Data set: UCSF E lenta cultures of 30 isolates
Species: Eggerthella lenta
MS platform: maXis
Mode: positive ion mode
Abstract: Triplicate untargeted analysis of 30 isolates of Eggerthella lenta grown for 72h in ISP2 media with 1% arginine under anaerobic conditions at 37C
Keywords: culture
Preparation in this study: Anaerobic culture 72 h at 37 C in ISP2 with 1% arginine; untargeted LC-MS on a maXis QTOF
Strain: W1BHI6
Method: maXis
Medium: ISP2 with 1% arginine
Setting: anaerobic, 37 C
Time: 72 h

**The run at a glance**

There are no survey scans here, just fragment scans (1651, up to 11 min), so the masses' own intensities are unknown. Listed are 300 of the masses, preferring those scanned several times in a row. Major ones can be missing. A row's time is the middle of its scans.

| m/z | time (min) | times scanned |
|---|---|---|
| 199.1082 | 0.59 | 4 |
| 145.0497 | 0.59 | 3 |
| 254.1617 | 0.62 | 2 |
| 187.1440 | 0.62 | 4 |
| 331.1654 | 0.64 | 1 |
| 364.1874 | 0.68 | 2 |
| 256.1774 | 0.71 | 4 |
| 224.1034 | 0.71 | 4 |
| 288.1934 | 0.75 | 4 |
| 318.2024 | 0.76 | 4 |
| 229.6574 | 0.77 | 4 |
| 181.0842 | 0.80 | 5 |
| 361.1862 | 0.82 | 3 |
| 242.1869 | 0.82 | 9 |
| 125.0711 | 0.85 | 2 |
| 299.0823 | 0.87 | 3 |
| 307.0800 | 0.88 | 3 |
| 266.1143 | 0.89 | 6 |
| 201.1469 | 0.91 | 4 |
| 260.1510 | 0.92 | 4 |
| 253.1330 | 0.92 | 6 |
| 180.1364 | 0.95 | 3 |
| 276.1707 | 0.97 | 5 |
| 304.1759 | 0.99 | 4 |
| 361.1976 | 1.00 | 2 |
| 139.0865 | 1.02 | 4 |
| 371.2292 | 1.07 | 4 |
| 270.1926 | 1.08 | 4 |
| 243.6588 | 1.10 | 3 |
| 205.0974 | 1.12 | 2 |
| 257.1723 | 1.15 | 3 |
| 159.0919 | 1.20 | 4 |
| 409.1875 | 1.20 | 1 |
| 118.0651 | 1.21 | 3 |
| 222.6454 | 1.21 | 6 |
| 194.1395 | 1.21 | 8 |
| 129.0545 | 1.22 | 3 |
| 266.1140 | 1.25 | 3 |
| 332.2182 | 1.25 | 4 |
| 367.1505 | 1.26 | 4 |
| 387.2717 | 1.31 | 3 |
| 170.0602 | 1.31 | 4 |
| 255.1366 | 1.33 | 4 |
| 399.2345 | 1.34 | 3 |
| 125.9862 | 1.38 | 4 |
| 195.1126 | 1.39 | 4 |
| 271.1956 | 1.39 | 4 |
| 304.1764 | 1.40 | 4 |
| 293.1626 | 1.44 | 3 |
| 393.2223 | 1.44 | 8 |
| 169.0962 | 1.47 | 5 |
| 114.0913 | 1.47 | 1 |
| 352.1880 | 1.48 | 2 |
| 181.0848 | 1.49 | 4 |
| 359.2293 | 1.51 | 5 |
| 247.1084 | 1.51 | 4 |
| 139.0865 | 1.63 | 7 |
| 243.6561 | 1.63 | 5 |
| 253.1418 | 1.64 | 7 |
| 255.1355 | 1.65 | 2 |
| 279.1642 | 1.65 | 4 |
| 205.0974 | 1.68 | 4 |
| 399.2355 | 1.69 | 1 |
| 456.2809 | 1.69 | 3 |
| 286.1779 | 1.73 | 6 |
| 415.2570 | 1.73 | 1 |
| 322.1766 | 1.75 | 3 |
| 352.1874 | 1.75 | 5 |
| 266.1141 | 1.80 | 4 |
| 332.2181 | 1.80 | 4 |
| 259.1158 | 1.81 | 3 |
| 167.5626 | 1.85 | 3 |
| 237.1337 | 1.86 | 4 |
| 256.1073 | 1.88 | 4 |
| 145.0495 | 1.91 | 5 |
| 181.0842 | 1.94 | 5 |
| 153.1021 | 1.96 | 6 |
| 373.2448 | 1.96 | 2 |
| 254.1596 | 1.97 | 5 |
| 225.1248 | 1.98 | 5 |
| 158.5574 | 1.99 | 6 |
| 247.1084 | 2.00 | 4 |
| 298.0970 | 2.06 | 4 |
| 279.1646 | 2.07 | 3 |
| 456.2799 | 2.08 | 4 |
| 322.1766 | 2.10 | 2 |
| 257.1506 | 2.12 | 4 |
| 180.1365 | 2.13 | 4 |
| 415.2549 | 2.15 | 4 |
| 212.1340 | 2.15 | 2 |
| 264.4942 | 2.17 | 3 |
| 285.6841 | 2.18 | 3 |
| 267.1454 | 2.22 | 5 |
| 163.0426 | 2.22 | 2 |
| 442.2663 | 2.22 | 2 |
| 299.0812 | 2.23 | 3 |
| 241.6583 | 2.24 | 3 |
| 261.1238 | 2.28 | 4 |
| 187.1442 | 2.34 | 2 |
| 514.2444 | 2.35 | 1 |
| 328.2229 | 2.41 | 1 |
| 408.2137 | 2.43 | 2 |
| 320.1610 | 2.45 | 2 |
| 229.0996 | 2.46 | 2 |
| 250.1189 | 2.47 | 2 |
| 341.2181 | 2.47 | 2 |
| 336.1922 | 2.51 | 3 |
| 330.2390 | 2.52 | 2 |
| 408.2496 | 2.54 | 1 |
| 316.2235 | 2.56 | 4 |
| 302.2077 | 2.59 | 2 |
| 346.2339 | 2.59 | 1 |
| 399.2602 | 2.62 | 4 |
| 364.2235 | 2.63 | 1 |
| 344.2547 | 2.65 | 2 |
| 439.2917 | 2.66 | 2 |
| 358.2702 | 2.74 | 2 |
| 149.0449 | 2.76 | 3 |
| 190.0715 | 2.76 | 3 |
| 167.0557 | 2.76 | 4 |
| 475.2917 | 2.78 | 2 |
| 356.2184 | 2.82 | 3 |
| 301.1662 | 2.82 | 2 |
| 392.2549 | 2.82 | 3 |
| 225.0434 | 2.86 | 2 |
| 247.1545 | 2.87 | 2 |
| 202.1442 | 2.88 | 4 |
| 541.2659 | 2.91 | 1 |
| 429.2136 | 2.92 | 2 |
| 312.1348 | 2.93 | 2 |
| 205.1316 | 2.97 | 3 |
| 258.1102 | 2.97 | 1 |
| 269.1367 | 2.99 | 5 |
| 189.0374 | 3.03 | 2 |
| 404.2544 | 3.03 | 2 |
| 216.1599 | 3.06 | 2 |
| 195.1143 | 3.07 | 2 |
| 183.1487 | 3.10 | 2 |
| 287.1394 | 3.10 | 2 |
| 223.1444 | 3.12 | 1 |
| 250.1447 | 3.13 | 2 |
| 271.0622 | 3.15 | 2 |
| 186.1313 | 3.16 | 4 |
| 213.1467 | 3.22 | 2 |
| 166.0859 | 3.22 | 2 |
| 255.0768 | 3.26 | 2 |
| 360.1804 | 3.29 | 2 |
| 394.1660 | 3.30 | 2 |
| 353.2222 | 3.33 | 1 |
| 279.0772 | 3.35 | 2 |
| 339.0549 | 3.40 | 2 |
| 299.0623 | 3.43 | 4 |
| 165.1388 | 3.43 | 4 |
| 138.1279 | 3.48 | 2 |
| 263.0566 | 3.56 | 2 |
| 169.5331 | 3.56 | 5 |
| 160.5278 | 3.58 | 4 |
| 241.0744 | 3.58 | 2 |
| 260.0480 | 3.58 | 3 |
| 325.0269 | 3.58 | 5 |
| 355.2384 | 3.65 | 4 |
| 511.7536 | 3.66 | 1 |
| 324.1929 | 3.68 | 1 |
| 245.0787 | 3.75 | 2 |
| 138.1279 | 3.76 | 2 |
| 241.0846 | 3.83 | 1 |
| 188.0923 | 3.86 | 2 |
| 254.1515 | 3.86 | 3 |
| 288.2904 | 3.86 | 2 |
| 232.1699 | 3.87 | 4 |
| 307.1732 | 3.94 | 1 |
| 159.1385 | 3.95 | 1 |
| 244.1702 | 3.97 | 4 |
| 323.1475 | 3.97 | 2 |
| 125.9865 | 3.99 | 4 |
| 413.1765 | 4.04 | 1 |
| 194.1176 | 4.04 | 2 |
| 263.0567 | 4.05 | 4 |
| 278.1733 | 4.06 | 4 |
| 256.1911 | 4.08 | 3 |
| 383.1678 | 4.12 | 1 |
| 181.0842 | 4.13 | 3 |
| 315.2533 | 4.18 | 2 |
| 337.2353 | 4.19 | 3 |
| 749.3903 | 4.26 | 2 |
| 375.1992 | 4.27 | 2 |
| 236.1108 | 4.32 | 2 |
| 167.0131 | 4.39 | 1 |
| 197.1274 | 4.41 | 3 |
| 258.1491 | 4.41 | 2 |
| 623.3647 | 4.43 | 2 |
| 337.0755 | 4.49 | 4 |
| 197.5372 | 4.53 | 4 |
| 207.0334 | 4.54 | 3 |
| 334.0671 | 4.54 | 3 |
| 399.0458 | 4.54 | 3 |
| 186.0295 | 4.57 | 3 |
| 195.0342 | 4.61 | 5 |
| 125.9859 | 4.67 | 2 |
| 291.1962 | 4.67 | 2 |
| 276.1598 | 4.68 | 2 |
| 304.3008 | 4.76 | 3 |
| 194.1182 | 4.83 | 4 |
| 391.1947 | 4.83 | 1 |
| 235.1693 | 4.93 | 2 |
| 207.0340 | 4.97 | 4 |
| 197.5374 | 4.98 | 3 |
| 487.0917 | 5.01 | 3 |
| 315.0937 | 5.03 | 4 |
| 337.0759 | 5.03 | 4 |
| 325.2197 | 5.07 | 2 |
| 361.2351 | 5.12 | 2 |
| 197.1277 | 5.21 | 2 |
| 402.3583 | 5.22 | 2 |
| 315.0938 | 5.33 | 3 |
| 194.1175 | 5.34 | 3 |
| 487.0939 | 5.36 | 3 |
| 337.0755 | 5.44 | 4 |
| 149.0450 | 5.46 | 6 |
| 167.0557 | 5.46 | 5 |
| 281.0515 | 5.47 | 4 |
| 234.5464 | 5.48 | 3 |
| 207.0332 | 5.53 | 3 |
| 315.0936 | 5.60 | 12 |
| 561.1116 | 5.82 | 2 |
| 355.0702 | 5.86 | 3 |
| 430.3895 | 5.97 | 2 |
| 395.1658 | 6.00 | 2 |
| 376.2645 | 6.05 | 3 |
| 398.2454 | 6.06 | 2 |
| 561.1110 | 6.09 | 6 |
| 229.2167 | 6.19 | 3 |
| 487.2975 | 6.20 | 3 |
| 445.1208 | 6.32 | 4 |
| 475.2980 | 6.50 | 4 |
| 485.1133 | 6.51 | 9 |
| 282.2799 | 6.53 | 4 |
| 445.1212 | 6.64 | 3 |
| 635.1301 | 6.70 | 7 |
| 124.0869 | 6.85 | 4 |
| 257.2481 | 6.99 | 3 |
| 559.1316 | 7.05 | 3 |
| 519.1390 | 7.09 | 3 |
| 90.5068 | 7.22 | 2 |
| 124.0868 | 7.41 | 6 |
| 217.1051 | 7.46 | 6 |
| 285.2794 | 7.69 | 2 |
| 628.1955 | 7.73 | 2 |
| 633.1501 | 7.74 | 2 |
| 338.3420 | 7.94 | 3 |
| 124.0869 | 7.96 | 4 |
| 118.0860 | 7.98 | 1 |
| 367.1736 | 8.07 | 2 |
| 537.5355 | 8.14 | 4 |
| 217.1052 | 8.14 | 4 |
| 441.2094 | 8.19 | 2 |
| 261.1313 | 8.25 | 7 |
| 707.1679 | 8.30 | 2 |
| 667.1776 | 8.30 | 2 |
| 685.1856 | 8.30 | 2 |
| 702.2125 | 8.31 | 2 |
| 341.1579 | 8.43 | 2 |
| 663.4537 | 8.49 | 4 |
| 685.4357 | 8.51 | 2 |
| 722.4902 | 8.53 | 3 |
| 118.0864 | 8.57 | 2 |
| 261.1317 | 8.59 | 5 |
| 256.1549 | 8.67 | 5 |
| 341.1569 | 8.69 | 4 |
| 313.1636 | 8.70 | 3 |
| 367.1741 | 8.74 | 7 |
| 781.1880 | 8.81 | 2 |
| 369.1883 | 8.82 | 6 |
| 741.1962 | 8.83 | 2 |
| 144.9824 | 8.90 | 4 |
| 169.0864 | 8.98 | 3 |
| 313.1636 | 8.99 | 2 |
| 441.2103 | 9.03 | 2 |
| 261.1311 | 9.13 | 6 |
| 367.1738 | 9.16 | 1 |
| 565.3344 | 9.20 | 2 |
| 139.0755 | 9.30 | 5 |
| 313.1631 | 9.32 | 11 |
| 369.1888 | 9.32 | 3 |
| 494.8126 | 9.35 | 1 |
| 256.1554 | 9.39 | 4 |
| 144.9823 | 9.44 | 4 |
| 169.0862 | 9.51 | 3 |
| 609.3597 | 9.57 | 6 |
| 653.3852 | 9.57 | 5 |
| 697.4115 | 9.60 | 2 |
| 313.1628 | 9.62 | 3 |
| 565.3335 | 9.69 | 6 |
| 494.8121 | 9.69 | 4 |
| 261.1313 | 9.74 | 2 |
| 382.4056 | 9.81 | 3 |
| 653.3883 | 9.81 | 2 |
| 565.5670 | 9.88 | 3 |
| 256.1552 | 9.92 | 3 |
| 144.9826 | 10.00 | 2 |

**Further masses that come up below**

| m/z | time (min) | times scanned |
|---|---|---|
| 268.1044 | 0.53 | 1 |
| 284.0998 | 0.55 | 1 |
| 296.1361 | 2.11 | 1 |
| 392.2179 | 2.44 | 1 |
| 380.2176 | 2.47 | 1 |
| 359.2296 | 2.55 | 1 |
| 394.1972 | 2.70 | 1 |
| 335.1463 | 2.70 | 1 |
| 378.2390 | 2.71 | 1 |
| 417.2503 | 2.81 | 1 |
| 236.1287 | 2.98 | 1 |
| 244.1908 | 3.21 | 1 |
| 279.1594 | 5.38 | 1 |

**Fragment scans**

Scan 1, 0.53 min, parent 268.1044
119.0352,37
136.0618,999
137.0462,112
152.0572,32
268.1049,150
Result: Likely Adenosine, Nc1ncnc2c1ncn2C1OC(CO)C(O)C1O (C10H13N5O4, [M+H]+). Likely class: Purine nucleosides.
Assigned peaks: 268.1049 precursor; 137.0462 C5H5N4O+; 136.0618 C5H6N5+ protonated adenine
Candidates for C10H13N5O4 [M+H]+, with the chance of each: Adenosine, Nc1ncnc2c1ncn2C1OC(CO)C(O)C1O, p=0.84; other, p=0.16

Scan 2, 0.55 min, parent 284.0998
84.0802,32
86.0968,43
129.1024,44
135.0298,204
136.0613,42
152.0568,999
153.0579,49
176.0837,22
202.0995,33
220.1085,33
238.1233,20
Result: [M+H]+ of C10H13N5O5; a weak lead is Guanosine, Nc1nc2c(ncn2C2OC(CO)C(O)C2O)c(=O)[nH]1 or something close to it. Likely class: Purine nucleosides.
Assigned peaks: 152.0568 C5H6N5O+

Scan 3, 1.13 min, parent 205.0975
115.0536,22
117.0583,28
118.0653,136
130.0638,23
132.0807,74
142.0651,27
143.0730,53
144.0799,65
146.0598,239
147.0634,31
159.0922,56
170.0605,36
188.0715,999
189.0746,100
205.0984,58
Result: Neutral formula C11H12N2O2 ([M+H]+); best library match Tryptophan, SMILES NC(Cc1c[nH]c2ccccc12)C(=O)O. Ambiguous: O=C(O)CNCc1c[nH]c2ccccc12 fits too. Class: Organoheterocyclic compounds > Indoles and derivatives.
Assigned peaks: 205.0984 precursor; 188.0715 C11H10NO2+ (loss of NH3); 170.0605 C11H8NO+ (loss of H2O + NH3); 159.0922 C10H11N2+ (loss of CH2O2); 146.0598 C9H8NO+ (loss of C2H5NO); 142.0651 C10H8N+ (loss of CH5NO2); 132.0807 C9H10N+ (loss of C2H3NO2); 118.0653 C8H8N+ (loss of C3H5NO2); 115.0536 C9H7+ (loss of C2H6N2O2)

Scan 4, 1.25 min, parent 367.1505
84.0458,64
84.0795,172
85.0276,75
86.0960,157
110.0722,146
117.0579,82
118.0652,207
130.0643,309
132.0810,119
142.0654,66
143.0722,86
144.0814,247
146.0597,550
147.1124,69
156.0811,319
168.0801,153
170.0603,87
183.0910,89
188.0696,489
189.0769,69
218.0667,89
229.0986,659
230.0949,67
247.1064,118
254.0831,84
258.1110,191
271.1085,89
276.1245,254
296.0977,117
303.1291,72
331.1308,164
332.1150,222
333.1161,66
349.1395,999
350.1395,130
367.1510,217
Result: [M+H]+ of C17H22N2O7; probably 1-beta-D-Glucopyranosyl-L-tryptophan, NC(Cc1cn(C2OC(CO)C(O)C(O)C2O)c2ccccc12)C(=O)O or a near isomer.
Assigned peaks: 367.1510 precursor; 349.1395 C17H21N2O6+ (loss of H2O); 332.1150 C17H18NO6+ (loss of H2O + NH3); 331.1308 C17H19N2O5+ (loss of 2 H2O); 276.1245 C15H18NO4+ (loss of C2H5NO3); 271.1085 C15H15N2O3+; 258.1110 C12H18O6+•; 254.0831 C15H12NO3+; 229.0986 C13H13N2O2+; 218.0667 C8H12NO6+; 189.0769 C8H13O5+; 183.0910 C12H11N2+; 170.0603 C11H8NO+; 168.0801 C12H10N+; 156.0811 C11H10N+; 147.1124 C6H15N2O2+; 146.0597 C9H8NO+; 144.0814 C10H10N+; 142.0654 C10H8N+; 132.0810 C9H10N+; 118.0652 C8H8N+; 86.0960 C5H12N+; 85.0276 C4H5O2+

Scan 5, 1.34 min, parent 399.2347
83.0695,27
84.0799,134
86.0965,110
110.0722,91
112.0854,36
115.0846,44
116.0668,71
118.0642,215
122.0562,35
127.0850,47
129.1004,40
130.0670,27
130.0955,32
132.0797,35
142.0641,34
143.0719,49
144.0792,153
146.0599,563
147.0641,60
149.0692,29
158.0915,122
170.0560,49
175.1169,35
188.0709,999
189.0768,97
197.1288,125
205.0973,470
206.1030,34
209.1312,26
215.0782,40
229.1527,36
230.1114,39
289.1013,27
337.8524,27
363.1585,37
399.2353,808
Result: [M+H]+ of C17H30N6O5; a weak lead is Pyroglutamylisoleucylarginine, CCC(C)C(NC(=O)C1CCC(=O)N1)C(=O)NC(CCCN=C(N)N)C(=O)O or something close to it.
Assigned peaks: 399.2353 precursor; 215.0782 C7H11N4O4+; 205.0973 C11H13N2O2+; 197.1288 C10H17N2O2+; 188.0709 C11H10NO2+; 170.0560 C6H8N3O3+; 146.0599 C9H8NO+; 110.0722 C5H8N3+; 86.0965 C5H12N+

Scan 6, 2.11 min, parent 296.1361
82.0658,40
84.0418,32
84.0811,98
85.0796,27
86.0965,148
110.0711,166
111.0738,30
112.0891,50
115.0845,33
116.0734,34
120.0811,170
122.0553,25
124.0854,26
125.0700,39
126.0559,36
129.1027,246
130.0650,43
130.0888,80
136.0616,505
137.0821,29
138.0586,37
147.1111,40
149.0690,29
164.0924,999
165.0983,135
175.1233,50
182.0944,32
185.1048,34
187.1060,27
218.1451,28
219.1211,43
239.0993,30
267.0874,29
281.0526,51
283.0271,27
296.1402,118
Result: [M+H]+ of C12H17N5O4; a weak lead is N6,N6-Dimethyladenosine, CN(C)c1ncnc2c1ncn2C1OC(CO)C(O)C1O or something close to it. Likely class: Purine nucleosides.
Assigned peaks: 175.1233 C11H15N2+; 130.0650 C9H8N+; 129.1027 C6H13N2O+; 120.0811 C8H10N+; 110.0711 C5H8N3+; 86.0965 C5H12N+; 84.0811 C5H10N+

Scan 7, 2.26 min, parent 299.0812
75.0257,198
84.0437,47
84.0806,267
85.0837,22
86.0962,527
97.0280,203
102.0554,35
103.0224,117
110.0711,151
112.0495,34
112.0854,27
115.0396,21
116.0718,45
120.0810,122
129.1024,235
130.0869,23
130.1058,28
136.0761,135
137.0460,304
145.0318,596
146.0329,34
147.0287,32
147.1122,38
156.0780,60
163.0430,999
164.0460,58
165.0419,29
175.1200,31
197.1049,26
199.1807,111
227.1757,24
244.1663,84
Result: Likely 5'-Methylthioinosine, CSCC1OC(n2cnc3c(=O)[nH]cnc32)C(O)C1O (C11H14N4O4S, [M+H]+).
Assigned peaks: 163.0430 C6H11O3S+ (*C1OC(CSC)C(O)C1O); 145.0318 C6H9O2S+; 137.0460 C5H5N4O+ (*n1cnc2c(=O)[nH]cnc21); 136.0761 C8H10NO+; 120.0810 C8H10N+; 116.0718 C5H10NO2+; 110.0711 C5H8N3+; 103.0224 C4H7OS+; 97.0280 C5H5O2+; 86.0962 C5H12N+; 84.0806 C5H10N+; 84.0437 C4H6NO+; 75.0257 C3H7S+
Candidates for C11H14N4O4S [M+H]+, with the chance of each: 5'-Methylthioinosine, CSCC1OC(n2cnc3c(=O)[nH]cnc32)C(O)C1O, p=0.75; other, p=0.25

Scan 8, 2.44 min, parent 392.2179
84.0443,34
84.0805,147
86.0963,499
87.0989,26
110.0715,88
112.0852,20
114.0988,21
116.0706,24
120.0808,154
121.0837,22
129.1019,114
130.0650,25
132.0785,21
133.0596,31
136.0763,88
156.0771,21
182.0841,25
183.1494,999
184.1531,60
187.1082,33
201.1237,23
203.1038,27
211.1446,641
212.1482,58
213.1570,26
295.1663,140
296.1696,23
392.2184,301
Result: [M+H]+ of C20H29N3O5; a weak lead is Pro-Leu-Tyr, CC(C)CC(NC(=O)C1CCCN1)C(=O)NC(Cc1ccc(O)cc1)C(=O)O or something close to it.
Assigned peaks: 392.2184 precursor; 295.1663 C15H23N2O4+ (loss of C5H7NO); 211.1446 C11H19N2O2+; 183.1494 C10H19N2O+; 136.0763 C8H10NO+; 129.1019 C6H13N2O+; 120.0808 C8H10N+; 110.0715 C5H8N3+; 86.0963 C5H12N+; 84.0805 C5H10N+
Candidates for C20H29N3O5 [M+H]+, with the chance of each: Pro-Leu-Tyr, CC(C)CC(NC(=O)C1CCCN1)C(=O)NC(Cc1ccc(O)cc1)C(=O)O, p=0.13; Pro-Ile-Tyr, CCC(C)C(NC(=O)C1CCCN1)C(=O)NC(Cc1ccc(O)cc1)C(=O)O, p=0.07; other, p=0.80

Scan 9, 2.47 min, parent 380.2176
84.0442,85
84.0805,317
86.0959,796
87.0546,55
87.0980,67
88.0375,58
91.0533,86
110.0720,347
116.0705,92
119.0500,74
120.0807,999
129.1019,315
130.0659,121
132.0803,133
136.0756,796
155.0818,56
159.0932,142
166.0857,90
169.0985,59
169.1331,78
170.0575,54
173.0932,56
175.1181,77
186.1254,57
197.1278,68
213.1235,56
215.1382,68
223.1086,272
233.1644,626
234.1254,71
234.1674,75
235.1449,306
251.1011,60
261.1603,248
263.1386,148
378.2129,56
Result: [M+H]+ of C19H29N3O5; a weak lead is Leu-Phe-Thr, CC(C)CC(N)C(=O)NC(Cc1ccccc1)C(=O)NC(C(=O)O)C(C)O or something close to it.
Assigned peaks: 263.1386 C14H19N2O3+; 261.1603 C15H21N2O2+; 235.1449 C13H19N2O2+; 233.1644 C14H21N2O+; 223.1086 C11H15N2O3+; 215.1382 C10H19N2O3+; 213.1235 C10H17N2O3+; 197.1278 C10H17N2O2+; 173.0932 C7H13N2O3+; 169.1331 C9H17N2O+; 169.0985 C8H13N2O2+; 166.0857 C9H12NO2+; 155.0818 C7H11N2O2+; 136.0756 C8H10NO+; 132.0803 C9H10N+; 130.0659 C9H8N+; 129.1019 C6H13N2O+; 120.0807 C8H10N+; 119.0500 C8H7O+; 116.0705 C5H10NO2+; 110.0720 C5H8N3+; 87.0546 C3H7N2O+; 86.0959 C5H12N+; 84.0805 C5H10N+; 84.0442 C4H6NO+
Candidates for C19H29N3O5 [M+H]+, with the chance of each: Leu-Phe-Thr, CC(C)CC(N)C(=O)NC(Cc1ccccc1)C(=O)NC(C(=O)O)C(C)O, p=0.10; other, p=0.90

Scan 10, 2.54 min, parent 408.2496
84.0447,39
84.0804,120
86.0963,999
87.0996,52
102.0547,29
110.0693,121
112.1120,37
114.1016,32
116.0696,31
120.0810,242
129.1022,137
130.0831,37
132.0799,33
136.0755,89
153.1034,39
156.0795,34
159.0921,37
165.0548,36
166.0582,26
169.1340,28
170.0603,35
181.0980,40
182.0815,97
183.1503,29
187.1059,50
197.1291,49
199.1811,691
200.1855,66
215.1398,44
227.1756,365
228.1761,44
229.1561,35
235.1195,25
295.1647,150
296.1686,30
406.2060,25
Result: [M+H]+ of C21H33N3O5; probably Leu-Leu-Tyr, CC(C)CC(N)C(=O)NC(CC(C)C)C(=O)NC(Cc1ccc(O)cc1)C(=O)O or a near isomer.
Assigned peaks: 295.1647 C15H23N2O4+; 227.1756 C12H23N2O2+; 215.1398 C10H19N2O3+; 199.1811 C11H23N2O+; 197.1291 C10H17N2O2+; 182.0815 C9H12NO3+; 136.0755 C8H10NO+; 129.1022 C6H13N2O+; 120.0810 C8H10N+; 86.0963 C5H12N+; 84.0804 C5H10N+
Candidates for C21H33N3O5 [M+H]+, with the chance of each: Leu-Leu-Tyr, CC(C)CC(N)C(=O)NC(CC(C)C)C(=O)NC(Cc1ccc(O)cc1)C(=O)O, p=0.07; Leu-Ile-Tyr, CCC(C)C(NC(=O)C(N)CC(C)C)C(=O)NC(Cc1ccc(O)cc1)C(=O)O, p=0.05; Ile-Leu-Tyr, CCC(C)C(N)C(=O)NC(CC(C)C)C(=O)NC(Cc1ccc(O)cc1)C(=O)O, p=0.03; other, p=0.85

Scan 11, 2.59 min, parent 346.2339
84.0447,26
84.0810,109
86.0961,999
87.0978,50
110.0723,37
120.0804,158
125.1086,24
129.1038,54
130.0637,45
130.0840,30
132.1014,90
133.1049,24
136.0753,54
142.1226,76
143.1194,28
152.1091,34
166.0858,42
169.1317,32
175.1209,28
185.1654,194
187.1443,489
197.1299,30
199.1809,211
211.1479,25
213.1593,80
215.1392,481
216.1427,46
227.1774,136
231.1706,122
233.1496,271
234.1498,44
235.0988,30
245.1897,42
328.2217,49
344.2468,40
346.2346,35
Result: [M+H]+ of C16H31N3O5; a weak lead is Ile-Thr-Leu, CCC(C)C(N)C(=O)NC(C(=O)NC(CC(C)C)C(=O)O)C(C)O or something close to it. Likely class: Polypeptides.
Assigned peaks: 346.2346 precursor; 328.2217 C16H30N3O4+ (loss of H2O); 234.1498 C14H20NO2+; 233.1496 C10H21N2O4+; 231.1706 C11H23N2O3+; 215.1392 C10H19N2O3+; 213.1593 C11H21N2O2+; 199.1809 C11H23N2O+; 187.1443 C9H19N2O2+; 185.1654 C10H21N2O+; 166.0858 C9H12NO2+; 142.1226 C8H16NO+; 136.0753 C8H10NO+; 132.1014 C6H14NO2+; 120.0804 C8H10N+; 86.0961 C5H12N+; 84.0810 C5H10N+

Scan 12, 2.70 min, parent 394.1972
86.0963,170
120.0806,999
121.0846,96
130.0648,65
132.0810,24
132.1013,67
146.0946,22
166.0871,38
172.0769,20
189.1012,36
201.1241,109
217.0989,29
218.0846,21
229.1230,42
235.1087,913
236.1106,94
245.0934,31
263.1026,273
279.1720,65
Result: [M+H]+ of C19H27N3O6; a weak lead is Leu-Phe-Asp, CC(C)CC(N)C(=O)NC(Cc1ccccc1)C(=O)NC(CC(=O)O)C(=O)O or something close to it.
Assigned peaks: 279.1720 C15H23N2O3+; 263.1026 C13H15N2O4+; 235.1087 C12H15N2O3+; 229.1230 C15H17O2+; 201.1241 C9H17N2O3+; 132.1013 C6H14NO2+; 130.0648 C9H8N+; 120.0806 C8H10N+; 86.0963 C5H12N+

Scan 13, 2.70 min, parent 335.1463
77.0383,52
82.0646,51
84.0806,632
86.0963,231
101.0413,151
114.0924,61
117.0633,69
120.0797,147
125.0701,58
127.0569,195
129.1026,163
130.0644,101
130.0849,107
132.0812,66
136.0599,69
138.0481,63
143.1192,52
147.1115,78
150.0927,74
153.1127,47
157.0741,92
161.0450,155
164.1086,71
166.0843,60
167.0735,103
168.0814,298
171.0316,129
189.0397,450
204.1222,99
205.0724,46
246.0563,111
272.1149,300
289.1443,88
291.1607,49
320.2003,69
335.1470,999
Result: [M+H]+ of C14H26N2O3S2; best candidate, uncertain: Lipoyllysine, NC(CCCCNC(=O)CCCCC1CCSS1)C(=O)O.
Assigned peaks: 335.1470 precursor; 272.1149 C13H22NOS2+ (loss of CH5NO2); 205.0724 C9H17OS2+; 189.0397 C8H13OS2+; 168.0814 C12H10N+; 167.0735 C6H15O3S+; 161.0450 C7H13S2+; 132.0812 C9H10N+; 130.0644 C9H8N+; 129.1026 C6H13N2O+; 127.0569 C7H11S+; 125.0701 C6H9N2O+; 114.0924 C6H12NO+; 101.0413 C5H9S+; 86.0963 C5H12N+; 84.0806 C5H10N+; 82.0646 C5H8N+; 77.0383 C6H5+
Candidates for C14H26N2O3S2 [M+H]+, with the chance of each: Lipoyllysine, NC(CCCCNC(=O)CCCCC1CCSS1)C(=O)O, p=0.69; 6-amino-2-[5-(dithiolan-3-yl)pentanoylamino]hexanoic acid, NCCCCC(NC(=O)CCCCC1CCSS1)C(=O)O, p=0.04; other, p=0.27

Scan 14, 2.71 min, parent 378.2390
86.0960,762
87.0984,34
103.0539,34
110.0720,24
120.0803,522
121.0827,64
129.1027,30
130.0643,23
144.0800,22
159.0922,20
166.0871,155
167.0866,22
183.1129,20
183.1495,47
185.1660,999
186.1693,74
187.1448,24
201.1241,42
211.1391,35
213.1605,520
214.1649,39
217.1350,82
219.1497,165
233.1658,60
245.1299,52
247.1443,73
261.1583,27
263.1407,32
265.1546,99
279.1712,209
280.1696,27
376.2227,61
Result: [M+H]+ of C20H31N3O4; a weak lead is Val-Leu-Phe, CC(C)CC(NC(=O)C(N)C(C)C)C(=O)NC(Cc1ccccc1)C(=O)O or something close to it.
Assigned peaks: 279.1712 C15H23N2O3+ (loss of C5H9NO); 265.1546 C14H21N2O3+; 247.1443 C14H19N2O2+; 245.1299 C14H17N2O2+; 233.1658 C14H21N2O+; 219.1497 C13H19N2O+; 217.1350 C13H17N2O+; 213.1605 C11H21N2O2+; 201.1241 C9H17N2O3+; 185.1660 C10H21N2O+; 183.1495 C10H19N2O+; 166.0871 C9H12NO2+; 120.0803 C8H10N+; 86.0960 C5H12N+

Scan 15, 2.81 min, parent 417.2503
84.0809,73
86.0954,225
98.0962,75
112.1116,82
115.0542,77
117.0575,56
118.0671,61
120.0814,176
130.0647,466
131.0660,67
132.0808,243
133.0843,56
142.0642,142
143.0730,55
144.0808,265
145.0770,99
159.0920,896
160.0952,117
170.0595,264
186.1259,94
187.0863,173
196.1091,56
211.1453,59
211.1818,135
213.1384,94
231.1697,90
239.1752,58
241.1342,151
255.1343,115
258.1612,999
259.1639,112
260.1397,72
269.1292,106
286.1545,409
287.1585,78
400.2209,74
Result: [M+H]+ of C22H32N4O4; a weak lead is CCC(C)C(NC(=O)C(NC(=O)C(N)Cc1c[nH]c2ccccc12)C(C)C)C(=O)O or something close to it.
Assigned peaks: 286.1545 C16H20N3O2+; 269.1292 C16H17N2O2+; 260.1397 C14H18N3O2+; 258.1612 C15H20N3O+; 255.1343 C12H19N2O4+; 241.1342 C15H17N2O+; 239.1752 C13H23N2O2+; 231.1697 C11H23N2O3+; 213.1384 C14H17N2+; 211.1818 C12H23N2O+; 211.1453 C11H19N2O2+; 196.1091 C9H14N3O2+; 187.0863 C11H11N2O+; 170.0595 C11H8NO+; 159.0920 C10H11N2+; 145.0770 C9H9N2+; 144.0808 C10H10N+; 132.0808 C9H10N+; 130.0647 C9H8N+; 120.0814 C8H10N+; 115.0542 C9H7+; 112.1116 C7H14N+; 98.0962 C6H12N+; 84.0809 C5H10N+
Candidates for C22H32N4O4 [M+H]+, with the chance of each: CCC(C)C(NC(=O)C(NC(=O)C(N)Cc1c[nH]c2ccccc12)C(C)C)C(=O)O, p=0.37; CC(C)CC(NC(=O)C(NC(=O)C(N)Cc1c[nH]c2ccccc12)C(C)C)C(=O)O, p=0.17; other, p=0.46

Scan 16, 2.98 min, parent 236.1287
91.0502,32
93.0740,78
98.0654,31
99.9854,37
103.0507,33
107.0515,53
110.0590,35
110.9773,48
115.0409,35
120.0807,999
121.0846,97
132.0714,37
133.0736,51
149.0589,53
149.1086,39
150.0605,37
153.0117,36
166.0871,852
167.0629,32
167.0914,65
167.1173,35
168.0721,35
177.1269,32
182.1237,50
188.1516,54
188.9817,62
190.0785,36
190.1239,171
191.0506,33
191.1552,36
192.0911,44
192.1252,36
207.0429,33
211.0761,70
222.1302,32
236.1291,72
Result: [M+H]+ of C13H17NO3: Phe-C4:0, CCCC(=O)NC(Cc1ccccc1)C(=O)O, or an isomer much like it. Likely class: Carboxylic acids and derivatives. A better scan would help confirm this.
Assigned peaks: 236.1291 precursor; 190.1239 C12H16NO+ (loss of CH2O2); 166.0871 C9H12NO2+ (loss of C4H6O); 120.0807 C8H10N+
Candidates for C13H17NO3 [M+H]+, with the chance of each: Phe-C4:0, CCCC(=O)NC(Cc1ccccc1)C(=O)O, p=0.20; 2-(2-methylpropanoylamino)-3-phenylpropanoic acid, CC(C)C(=O)NC(Cc1ccccc1)C(=O)O, p=0.07; other, p=0.73

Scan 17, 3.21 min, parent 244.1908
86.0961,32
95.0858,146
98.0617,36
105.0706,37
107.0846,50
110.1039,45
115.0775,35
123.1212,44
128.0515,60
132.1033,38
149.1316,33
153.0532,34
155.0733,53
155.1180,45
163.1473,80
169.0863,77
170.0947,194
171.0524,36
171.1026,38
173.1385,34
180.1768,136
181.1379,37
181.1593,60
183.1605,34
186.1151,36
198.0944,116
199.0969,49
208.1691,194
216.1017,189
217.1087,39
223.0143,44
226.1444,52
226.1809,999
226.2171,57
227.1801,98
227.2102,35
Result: [M+H]+ of C13H25NO3; a weak lead is N-Undecanoylglycine, CCCCCCCCCCC(=O)NCC(=O)O or something close to it.
Assigned peaks: 226.1809 C13H24NO2+ (loss of H2O); 208.1691 C13H22NO+ (loss of 2 H2O); 181.1593 C12H21O+ (loss of CH5NO2); 95.0858 C7H11+
Candidates for C13H25NO3 [M+H]+, with the chance of each: N-Undecanoylglycine, CCCCCCCCCCC(=O)NCC(=O)O, p=0.43; other, p=0.57

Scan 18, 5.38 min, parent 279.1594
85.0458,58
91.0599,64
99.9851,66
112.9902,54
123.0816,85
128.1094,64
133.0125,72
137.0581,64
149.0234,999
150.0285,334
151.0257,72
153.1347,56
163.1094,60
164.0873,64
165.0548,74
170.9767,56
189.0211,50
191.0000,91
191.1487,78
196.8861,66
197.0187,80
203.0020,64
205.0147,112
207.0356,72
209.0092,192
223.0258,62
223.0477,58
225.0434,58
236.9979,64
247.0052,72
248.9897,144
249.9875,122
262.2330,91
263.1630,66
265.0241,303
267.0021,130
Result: [M+H]+ of C16H22O4; a weak lead is Dibutyl phthalate, CCCCOC(=O)c1ccccc1C(=O)OCCCC or something close to it. Much of the strong signal is not assigned to this ion.

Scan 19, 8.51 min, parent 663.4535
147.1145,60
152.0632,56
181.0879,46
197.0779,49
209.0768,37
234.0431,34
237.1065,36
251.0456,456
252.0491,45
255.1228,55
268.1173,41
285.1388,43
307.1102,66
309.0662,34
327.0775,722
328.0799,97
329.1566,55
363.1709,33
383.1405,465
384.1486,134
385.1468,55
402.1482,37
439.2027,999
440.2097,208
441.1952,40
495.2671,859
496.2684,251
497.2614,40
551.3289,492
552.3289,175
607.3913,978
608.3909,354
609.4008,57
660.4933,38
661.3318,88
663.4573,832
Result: Level 3: C42H63O4P | [M+H]+ | Tris(2,4-di-tert-butylphenyl)phosphate or isomer | CC(C)(C)c1ccc(OP(=O)(Oc2ccc(C(C)(C)C)cc2C(C)(C)C)Oc2ccc(C(C)(C)C)cc2C(C)(C)C)c(C(C)(C)C)c1. Belongs to Organic phosphoric acids and derivatives.
Assigned peaks: 663.4573 precursor; 607.3913 C38H56O4P+ (loss of C4H8); 551.3289 C34H48O4P+; 495.2671 C30H40O4P+; 440.2097 C26H33O4P+•; 439.2027 C26H32O4P+; 384.1486 C22H25O4P+•; 383.1405 C22H24O4P+; 327.0775 C18H16O4P+

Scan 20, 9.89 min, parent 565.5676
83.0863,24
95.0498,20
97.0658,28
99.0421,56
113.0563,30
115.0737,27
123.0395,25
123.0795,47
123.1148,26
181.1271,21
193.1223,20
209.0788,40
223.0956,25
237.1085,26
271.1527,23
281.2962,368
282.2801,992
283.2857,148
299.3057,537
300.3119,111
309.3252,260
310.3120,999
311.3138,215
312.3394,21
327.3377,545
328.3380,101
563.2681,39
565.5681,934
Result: [M+H]+ of C36H72N2O2; probably N-[2-(hexadecanoylamino)ethyl]octadecanamide, CCCCCCCCCCCCCCCCCC(=O)NCCNC(=O)CCCCCCCCCCCCCCC or a near isomer.
Assigned peaks: 565.5681 precursor; 327.3377 C20H43N2O+; 310.3120 C20H40NO+; 309.3252 C20H41N2+; 299.3057 C18H39N2O+; 282.2801 C18H36NO+; 281.2962 C18H37N2+

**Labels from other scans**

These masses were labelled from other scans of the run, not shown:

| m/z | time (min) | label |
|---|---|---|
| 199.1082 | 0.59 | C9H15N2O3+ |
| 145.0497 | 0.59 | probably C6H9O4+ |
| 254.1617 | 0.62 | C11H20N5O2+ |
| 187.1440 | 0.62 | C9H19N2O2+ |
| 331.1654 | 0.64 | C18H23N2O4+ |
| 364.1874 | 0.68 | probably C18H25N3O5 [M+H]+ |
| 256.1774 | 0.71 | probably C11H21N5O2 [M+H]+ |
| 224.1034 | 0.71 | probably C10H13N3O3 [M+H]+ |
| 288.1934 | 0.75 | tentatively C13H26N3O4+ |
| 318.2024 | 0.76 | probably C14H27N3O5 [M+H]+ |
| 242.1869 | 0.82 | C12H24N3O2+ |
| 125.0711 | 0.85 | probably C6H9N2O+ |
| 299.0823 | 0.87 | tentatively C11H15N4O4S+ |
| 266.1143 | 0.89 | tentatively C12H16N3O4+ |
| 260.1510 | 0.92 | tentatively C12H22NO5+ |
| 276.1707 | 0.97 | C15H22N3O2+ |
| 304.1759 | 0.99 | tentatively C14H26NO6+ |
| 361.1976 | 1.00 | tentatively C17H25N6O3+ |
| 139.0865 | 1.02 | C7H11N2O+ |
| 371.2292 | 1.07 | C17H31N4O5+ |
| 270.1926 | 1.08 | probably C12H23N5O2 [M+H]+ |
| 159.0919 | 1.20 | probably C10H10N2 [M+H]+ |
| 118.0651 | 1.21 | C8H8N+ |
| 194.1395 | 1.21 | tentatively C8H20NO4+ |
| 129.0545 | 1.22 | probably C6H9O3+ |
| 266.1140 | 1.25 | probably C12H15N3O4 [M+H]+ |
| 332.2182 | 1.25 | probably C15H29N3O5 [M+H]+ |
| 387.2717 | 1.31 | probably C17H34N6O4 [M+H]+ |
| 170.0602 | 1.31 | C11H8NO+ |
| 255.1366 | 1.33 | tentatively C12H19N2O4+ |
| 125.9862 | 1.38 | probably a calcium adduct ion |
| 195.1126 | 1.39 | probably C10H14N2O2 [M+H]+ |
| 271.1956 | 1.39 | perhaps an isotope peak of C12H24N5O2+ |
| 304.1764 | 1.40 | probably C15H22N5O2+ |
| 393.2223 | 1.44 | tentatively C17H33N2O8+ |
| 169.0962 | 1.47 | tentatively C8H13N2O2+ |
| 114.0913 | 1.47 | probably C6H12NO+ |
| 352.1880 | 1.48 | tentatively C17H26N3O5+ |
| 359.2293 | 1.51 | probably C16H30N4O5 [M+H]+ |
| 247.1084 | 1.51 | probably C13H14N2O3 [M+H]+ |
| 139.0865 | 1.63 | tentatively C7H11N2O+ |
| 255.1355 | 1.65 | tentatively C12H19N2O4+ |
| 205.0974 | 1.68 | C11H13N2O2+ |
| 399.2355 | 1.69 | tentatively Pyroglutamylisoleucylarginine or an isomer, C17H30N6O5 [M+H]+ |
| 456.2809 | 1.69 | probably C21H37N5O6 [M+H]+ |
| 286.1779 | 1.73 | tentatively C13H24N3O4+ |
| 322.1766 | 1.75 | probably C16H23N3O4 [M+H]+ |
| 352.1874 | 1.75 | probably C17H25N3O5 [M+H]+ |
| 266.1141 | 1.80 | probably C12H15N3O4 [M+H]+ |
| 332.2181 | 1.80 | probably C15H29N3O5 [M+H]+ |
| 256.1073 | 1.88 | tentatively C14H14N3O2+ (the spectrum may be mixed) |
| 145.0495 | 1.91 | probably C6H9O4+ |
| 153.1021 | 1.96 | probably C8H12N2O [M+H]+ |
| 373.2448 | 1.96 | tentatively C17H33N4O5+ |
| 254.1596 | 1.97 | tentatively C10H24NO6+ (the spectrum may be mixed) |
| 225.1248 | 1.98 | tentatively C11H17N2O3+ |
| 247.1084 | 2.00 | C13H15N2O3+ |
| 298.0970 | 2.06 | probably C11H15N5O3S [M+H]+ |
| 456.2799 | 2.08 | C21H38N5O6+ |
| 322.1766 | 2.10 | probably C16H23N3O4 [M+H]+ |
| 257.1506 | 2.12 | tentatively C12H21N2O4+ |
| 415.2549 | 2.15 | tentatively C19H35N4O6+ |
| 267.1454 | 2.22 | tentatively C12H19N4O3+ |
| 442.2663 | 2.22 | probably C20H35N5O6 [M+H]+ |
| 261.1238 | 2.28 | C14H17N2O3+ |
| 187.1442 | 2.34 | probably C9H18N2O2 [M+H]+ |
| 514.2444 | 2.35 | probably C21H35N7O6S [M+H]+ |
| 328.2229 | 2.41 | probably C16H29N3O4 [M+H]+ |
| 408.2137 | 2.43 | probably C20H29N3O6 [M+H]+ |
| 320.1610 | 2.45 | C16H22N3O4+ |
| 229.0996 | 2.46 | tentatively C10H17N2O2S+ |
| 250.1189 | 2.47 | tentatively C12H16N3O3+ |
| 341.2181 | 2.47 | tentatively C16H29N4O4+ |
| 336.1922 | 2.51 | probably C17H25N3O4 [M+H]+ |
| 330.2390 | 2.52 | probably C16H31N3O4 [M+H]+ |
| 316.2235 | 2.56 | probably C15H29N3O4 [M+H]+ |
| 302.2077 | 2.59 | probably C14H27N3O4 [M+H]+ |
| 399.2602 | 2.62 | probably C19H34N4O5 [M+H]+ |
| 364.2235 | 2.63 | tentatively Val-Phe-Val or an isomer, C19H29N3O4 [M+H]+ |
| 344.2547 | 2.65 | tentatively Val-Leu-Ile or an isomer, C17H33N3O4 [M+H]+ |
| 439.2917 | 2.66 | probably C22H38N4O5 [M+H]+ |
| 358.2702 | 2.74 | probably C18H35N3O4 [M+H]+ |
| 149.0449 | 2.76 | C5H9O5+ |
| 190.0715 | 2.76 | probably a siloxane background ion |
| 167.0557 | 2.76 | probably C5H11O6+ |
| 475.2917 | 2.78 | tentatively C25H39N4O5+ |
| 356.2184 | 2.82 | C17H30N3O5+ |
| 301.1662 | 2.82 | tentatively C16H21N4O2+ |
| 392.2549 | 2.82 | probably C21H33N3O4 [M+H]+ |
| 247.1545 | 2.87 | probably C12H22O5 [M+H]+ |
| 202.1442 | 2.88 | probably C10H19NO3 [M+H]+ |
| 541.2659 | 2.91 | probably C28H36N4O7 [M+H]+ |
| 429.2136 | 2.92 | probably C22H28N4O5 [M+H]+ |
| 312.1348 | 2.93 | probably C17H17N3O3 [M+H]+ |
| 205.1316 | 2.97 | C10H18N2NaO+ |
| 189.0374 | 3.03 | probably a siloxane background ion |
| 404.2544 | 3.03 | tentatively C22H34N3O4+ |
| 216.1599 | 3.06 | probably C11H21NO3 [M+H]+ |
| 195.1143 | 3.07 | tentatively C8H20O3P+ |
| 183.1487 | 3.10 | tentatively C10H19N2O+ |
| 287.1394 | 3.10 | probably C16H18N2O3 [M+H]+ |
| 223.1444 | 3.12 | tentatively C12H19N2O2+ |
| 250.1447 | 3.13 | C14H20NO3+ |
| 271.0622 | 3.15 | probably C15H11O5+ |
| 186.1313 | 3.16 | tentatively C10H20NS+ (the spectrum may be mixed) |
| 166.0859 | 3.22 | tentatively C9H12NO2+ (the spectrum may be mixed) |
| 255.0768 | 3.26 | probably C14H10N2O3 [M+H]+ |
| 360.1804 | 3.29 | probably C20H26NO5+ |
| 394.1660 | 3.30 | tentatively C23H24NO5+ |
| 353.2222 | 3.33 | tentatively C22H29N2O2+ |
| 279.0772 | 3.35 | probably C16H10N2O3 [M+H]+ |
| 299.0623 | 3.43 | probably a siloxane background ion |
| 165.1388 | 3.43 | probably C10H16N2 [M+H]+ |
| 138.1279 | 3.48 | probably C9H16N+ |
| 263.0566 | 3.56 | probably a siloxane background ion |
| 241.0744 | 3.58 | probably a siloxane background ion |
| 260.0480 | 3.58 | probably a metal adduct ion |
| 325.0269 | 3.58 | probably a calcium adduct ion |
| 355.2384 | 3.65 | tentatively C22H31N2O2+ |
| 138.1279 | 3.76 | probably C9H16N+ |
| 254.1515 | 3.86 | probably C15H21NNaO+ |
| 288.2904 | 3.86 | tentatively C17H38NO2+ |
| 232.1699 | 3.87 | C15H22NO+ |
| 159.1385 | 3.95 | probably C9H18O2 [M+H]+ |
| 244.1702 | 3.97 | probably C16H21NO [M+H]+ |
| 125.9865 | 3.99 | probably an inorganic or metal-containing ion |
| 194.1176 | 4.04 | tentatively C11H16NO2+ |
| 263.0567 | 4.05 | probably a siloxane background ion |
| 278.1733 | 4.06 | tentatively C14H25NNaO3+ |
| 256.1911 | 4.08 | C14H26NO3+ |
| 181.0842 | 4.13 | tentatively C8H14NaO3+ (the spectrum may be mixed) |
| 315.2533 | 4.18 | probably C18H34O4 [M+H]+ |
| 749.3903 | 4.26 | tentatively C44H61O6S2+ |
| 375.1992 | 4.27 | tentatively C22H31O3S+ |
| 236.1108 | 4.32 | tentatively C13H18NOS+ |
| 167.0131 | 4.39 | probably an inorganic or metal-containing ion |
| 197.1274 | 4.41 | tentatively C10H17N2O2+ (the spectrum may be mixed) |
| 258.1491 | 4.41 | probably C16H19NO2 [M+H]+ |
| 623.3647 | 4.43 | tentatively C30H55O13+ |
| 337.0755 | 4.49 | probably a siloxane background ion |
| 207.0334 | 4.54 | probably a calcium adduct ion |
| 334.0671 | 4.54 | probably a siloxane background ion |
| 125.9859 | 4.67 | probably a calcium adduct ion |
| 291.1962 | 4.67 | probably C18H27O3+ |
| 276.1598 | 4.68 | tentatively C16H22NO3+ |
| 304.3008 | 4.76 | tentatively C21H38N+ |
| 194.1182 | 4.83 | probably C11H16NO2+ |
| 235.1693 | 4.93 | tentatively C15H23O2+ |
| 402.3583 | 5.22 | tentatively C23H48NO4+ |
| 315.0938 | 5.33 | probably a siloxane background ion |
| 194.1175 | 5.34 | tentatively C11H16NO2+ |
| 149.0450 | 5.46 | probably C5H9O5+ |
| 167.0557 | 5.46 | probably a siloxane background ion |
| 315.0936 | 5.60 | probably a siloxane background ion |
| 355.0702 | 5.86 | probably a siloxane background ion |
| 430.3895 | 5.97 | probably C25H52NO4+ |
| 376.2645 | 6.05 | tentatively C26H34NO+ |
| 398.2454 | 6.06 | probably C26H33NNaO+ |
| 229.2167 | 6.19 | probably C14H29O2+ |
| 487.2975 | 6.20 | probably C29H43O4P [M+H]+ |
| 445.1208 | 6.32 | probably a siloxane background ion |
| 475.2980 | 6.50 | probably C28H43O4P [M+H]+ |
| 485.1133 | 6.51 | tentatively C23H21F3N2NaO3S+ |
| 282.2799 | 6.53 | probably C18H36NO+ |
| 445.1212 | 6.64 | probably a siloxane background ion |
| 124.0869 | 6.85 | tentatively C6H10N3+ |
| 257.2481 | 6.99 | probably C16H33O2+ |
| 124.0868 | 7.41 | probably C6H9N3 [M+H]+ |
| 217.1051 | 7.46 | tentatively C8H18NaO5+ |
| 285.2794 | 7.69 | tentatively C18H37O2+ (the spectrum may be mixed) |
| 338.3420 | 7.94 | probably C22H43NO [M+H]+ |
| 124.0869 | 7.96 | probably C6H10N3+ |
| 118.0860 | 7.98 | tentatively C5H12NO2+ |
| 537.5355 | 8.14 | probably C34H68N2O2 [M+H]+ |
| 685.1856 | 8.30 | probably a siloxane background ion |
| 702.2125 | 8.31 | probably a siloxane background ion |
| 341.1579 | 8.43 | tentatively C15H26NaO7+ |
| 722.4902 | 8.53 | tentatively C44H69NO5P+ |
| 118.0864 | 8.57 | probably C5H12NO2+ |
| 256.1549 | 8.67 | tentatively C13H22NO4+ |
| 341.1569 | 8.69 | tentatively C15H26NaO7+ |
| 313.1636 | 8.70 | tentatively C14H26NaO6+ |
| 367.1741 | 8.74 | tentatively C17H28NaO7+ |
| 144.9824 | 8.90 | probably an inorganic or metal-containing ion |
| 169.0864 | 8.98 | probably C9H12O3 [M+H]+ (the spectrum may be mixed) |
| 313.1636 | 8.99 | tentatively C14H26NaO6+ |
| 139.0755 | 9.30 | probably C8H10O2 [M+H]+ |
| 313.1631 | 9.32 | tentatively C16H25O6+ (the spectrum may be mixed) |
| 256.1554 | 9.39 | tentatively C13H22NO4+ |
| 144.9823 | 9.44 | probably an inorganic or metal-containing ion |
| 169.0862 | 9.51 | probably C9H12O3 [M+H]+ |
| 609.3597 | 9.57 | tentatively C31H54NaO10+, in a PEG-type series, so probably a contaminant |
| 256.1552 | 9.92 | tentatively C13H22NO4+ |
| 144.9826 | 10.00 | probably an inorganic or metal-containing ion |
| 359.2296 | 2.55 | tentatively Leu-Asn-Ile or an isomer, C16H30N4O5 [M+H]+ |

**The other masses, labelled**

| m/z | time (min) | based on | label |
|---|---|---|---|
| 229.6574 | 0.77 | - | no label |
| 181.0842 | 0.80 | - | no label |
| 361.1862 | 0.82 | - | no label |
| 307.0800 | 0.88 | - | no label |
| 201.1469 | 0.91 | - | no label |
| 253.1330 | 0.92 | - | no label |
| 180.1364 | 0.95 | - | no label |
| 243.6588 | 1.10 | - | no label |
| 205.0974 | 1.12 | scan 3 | putatively Tryptophan or an isomer, C11H12N2O2 [M+H]+ |
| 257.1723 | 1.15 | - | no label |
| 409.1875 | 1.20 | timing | probably [2M+H]+ of the molecule that gives 205.0974 (putatively Tryptophan or an isomer) |
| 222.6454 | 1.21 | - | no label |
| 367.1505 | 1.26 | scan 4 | likely 1-beta-D-Glucopyranosyl-L-tryptophan or an isomer, C17H22N2O7 [M+H]+ |
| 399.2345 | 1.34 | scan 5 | tentatively Pyroglutamylisoleucylarginine or an isomer, C17H30N6O5 [M+H]+ |
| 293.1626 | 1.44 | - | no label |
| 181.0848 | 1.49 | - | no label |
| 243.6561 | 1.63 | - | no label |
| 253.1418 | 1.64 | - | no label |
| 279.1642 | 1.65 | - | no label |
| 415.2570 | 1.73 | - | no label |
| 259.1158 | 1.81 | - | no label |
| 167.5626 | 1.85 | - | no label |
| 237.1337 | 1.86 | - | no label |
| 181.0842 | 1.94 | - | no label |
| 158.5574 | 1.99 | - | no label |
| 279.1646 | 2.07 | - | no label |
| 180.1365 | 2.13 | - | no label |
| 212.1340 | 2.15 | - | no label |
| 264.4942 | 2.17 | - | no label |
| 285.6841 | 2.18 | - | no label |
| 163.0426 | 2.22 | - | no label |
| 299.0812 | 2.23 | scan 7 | likely 5'-Methylthioinosine, C11H14N4O4S [M+H]+ |
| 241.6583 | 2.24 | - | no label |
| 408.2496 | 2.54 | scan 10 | likely Leu-Leu-Tyr or an isomer, C21H33N3O5 [M+H]+ |
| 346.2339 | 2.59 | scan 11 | tentatively Ile-Thr-Leu or an isomer, C16H31N3O5 [M+H]+ |
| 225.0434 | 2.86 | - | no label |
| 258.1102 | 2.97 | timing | probably [M+Na]+ of the molecule that gives 236.1287 (likely Phe-C4:0 or an isomer) |
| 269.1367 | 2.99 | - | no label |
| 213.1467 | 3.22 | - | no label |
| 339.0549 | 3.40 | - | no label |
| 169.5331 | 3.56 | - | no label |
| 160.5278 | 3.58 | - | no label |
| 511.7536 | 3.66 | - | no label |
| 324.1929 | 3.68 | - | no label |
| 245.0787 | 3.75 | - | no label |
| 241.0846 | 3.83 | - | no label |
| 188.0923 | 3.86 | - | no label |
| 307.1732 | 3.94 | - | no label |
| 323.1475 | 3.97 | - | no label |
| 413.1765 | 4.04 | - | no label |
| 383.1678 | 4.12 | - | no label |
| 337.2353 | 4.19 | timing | probably [M+Na]+ of the molecule that gives 315.2533 (C18H34O4) |
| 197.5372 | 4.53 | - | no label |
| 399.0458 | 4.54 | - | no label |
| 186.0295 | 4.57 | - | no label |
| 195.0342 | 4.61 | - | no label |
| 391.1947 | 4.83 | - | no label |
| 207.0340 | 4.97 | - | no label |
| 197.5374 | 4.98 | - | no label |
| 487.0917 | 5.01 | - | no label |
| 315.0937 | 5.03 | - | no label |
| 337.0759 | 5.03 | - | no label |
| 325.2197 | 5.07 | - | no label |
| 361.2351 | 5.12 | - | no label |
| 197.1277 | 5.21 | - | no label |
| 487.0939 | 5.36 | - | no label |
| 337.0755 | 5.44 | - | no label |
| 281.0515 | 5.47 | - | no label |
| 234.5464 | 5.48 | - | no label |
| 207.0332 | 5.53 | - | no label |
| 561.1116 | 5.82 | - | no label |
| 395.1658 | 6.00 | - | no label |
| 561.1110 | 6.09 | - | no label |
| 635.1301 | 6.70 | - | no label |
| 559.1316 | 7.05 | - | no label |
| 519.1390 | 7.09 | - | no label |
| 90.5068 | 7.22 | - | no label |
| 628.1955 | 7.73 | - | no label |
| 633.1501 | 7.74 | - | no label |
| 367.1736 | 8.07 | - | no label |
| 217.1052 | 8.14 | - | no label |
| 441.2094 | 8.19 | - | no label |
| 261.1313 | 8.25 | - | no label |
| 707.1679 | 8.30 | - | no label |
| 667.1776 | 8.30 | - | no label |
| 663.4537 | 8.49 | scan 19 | tentatively Tris(2,4-di-tert-butylphenyl)phosphate or an isomer, C42H63O4P [M+H]+, usually a lab contaminant |
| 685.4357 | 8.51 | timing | probably [M+Na]+ of the molecule that gives 663.4537 (tentatively Tris(2,4-di-tert-butylphenyl)phosphate or an isomer), usually a lab contaminant |
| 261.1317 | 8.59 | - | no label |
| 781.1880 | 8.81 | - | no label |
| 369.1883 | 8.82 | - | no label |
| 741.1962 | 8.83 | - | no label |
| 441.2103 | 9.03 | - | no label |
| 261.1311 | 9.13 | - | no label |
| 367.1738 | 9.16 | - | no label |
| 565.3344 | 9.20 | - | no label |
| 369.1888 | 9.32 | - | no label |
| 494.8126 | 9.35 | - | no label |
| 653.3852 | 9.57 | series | probably a PEG-type polymer or detergent, one of a series with steps of C2H4O |
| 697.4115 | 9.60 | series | probably a PEG-type polymer or detergent, one of a series with steps of C2H4O |
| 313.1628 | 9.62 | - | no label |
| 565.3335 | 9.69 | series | probably a PEG-type polymer or detergent, one of a series with steps of C2H4O |
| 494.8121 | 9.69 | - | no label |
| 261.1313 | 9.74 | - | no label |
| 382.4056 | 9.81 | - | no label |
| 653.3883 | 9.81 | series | probably a PEG-type polymer or detergent, one of a series with steps of C2H4O |
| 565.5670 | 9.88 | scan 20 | likely N-[2-(hexadecanoylamino)ethyl]octadecanamide or an isomer, C36H72N2O2 [M+H]+, usually a lab contaminant |
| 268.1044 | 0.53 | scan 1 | likely Adenosine, C10H13N5O4 [M+H]+ |
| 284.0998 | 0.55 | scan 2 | tentatively Guanosine or an isomer, C10H13N5O5 [M+H]+ |
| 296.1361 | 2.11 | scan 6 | tentatively N6,N6-Dimethyladenosine or an isomer, C12H17N5O4 [M+H]+ |
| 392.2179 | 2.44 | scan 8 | tentatively Pro-Leu-Tyr or an isomer, C20H29N3O5 [M+H]+ |
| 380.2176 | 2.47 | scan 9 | tentatively Leu-Phe-Thr or an isomer, C19H29N3O5 [M+H]+ |
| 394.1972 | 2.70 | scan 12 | tentatively Leu-Phe-Asp or an isomer, C19H27N3O6 [M+H]+ |
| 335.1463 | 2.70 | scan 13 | tentatively Lipoyllysine, C14H26N2O3S2 [M+H]+ |
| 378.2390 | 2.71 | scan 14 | tentatively Val-Leu-Phe or an isomer, C20H31N3O4 [M+H]+ |
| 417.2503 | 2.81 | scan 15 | tentatively CCC(C)C(NC(=O)C(NC(=O)C(N)Cc1c[nH]c2ccccc12)C(C)C)C(=O)O or an isomer, C22H32N4O4 [M+H]+ |
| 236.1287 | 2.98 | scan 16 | likely Phe-C4:0 or an isomer, C13H17NO3 [M+H]+ |
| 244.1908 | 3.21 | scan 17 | tentatively N-Undecanoylglycine or an isomer, C13H25NO3 [M+H]+ |
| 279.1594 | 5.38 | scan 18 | tentatively Dibutyl phthalate or an isomer, C16H22O4 [M+H]+ (the spectrum may be mixed), usually a lab contaminant |

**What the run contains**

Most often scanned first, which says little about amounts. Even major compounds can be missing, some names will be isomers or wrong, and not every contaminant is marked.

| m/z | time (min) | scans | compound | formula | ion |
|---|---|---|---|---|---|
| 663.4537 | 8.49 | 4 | tentatively Tris(2,4-di-tert-butylphenyl)phosphate or an isomer, usually a lab contaminant | C42H63O4P | [M+H]+ |
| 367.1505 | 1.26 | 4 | likely 1-beta-D-Glucopyranosyl-L-tryptophan or an isomer | C17H22N2O7 | [M+H]+ |
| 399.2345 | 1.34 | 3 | tentatively Pyroglutamylisoleucylarginine or an isomer | C17H30N6O5 | [M+H]+ |
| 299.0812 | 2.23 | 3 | likely 5'-Methylthioinosine | C11H14N4O4S | [M+H]+ |
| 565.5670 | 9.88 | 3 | likely N-[2-(hexadecanoylamino)ethyl]octadecanamide or an isomer, usually a lab contaminant | C36H72N2O2 | [M+H]+ |
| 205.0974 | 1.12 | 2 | putatively Tryptophan or an isomer | C11H12N2O2 | [M+H]+ |
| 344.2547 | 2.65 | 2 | tentatively Val-Leu-Ile or an isomer | C17H33N3O4 | [M+H]+ |
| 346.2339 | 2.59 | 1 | tentatively Ile-Thr-Leu or an isomer | C16H31N3O5 | [M+H]+ |
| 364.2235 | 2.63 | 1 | tentatively Val-Phe-Val or an isomer | C19H29N3O4 | [M+H]+ |
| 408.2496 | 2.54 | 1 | likely Leu-Leu-Tyr or an isomer | C21H33N3O5 | [M+H]+ |
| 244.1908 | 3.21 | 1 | tentatively N-Undecanoylglycine or an isomer | C13H25NO3 | [M+H]+ |
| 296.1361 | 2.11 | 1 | tentatively N6,N6-Dimethyladenosine or an isomer | C12H17N5O4 | [M+H]+ |
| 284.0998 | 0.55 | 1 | tentatively Guanosine or an isomer | C10H13N5O5 | [M+H]+ |
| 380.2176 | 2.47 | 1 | tentatively Leu-Phe-Thr or an isomer | C19H29N3O5 | [M+H]+ |
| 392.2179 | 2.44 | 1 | tentatively Pro-Leu-Tyr or an isomer | C20H29N3O5 | [M+H]+ |
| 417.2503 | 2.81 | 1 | tentatively CCC(C)C(NC(=O)C(NC(=O)C(N)Cc1c[nH]c2ccccc12)C(C)C)C(=O)O or an isomer | C22H32N4O4 | [M+H]+ |
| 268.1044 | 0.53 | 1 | likely Adenosine | C10H13N5O4 | [M+H]+ |
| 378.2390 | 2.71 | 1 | tentatively Val-Leu-Phe or an isomer | C20H31N3O4 | [M+H]+ |
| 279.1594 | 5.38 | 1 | tentatively Dibutyl phthalate or an isomer (the spectrum may be mixed), usually a lab contaminant | C16H22O4 | [M+H]+ |
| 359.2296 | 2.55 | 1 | tentatively Leu-Asn-Ile or an isomer | C16H30N4O5 | [M+H]+ |
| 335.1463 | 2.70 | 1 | tentatively Lipoyllysine | C14H26N2O3S2 | [M+H]+ |
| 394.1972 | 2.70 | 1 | tentatively Leu-Phe-Asp or an isomer | C19H27N3O6 | [M+H]+ |
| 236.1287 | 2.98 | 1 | likely Phe-C4:0 or an isomer | C13H17NO3 | [M+H]+ |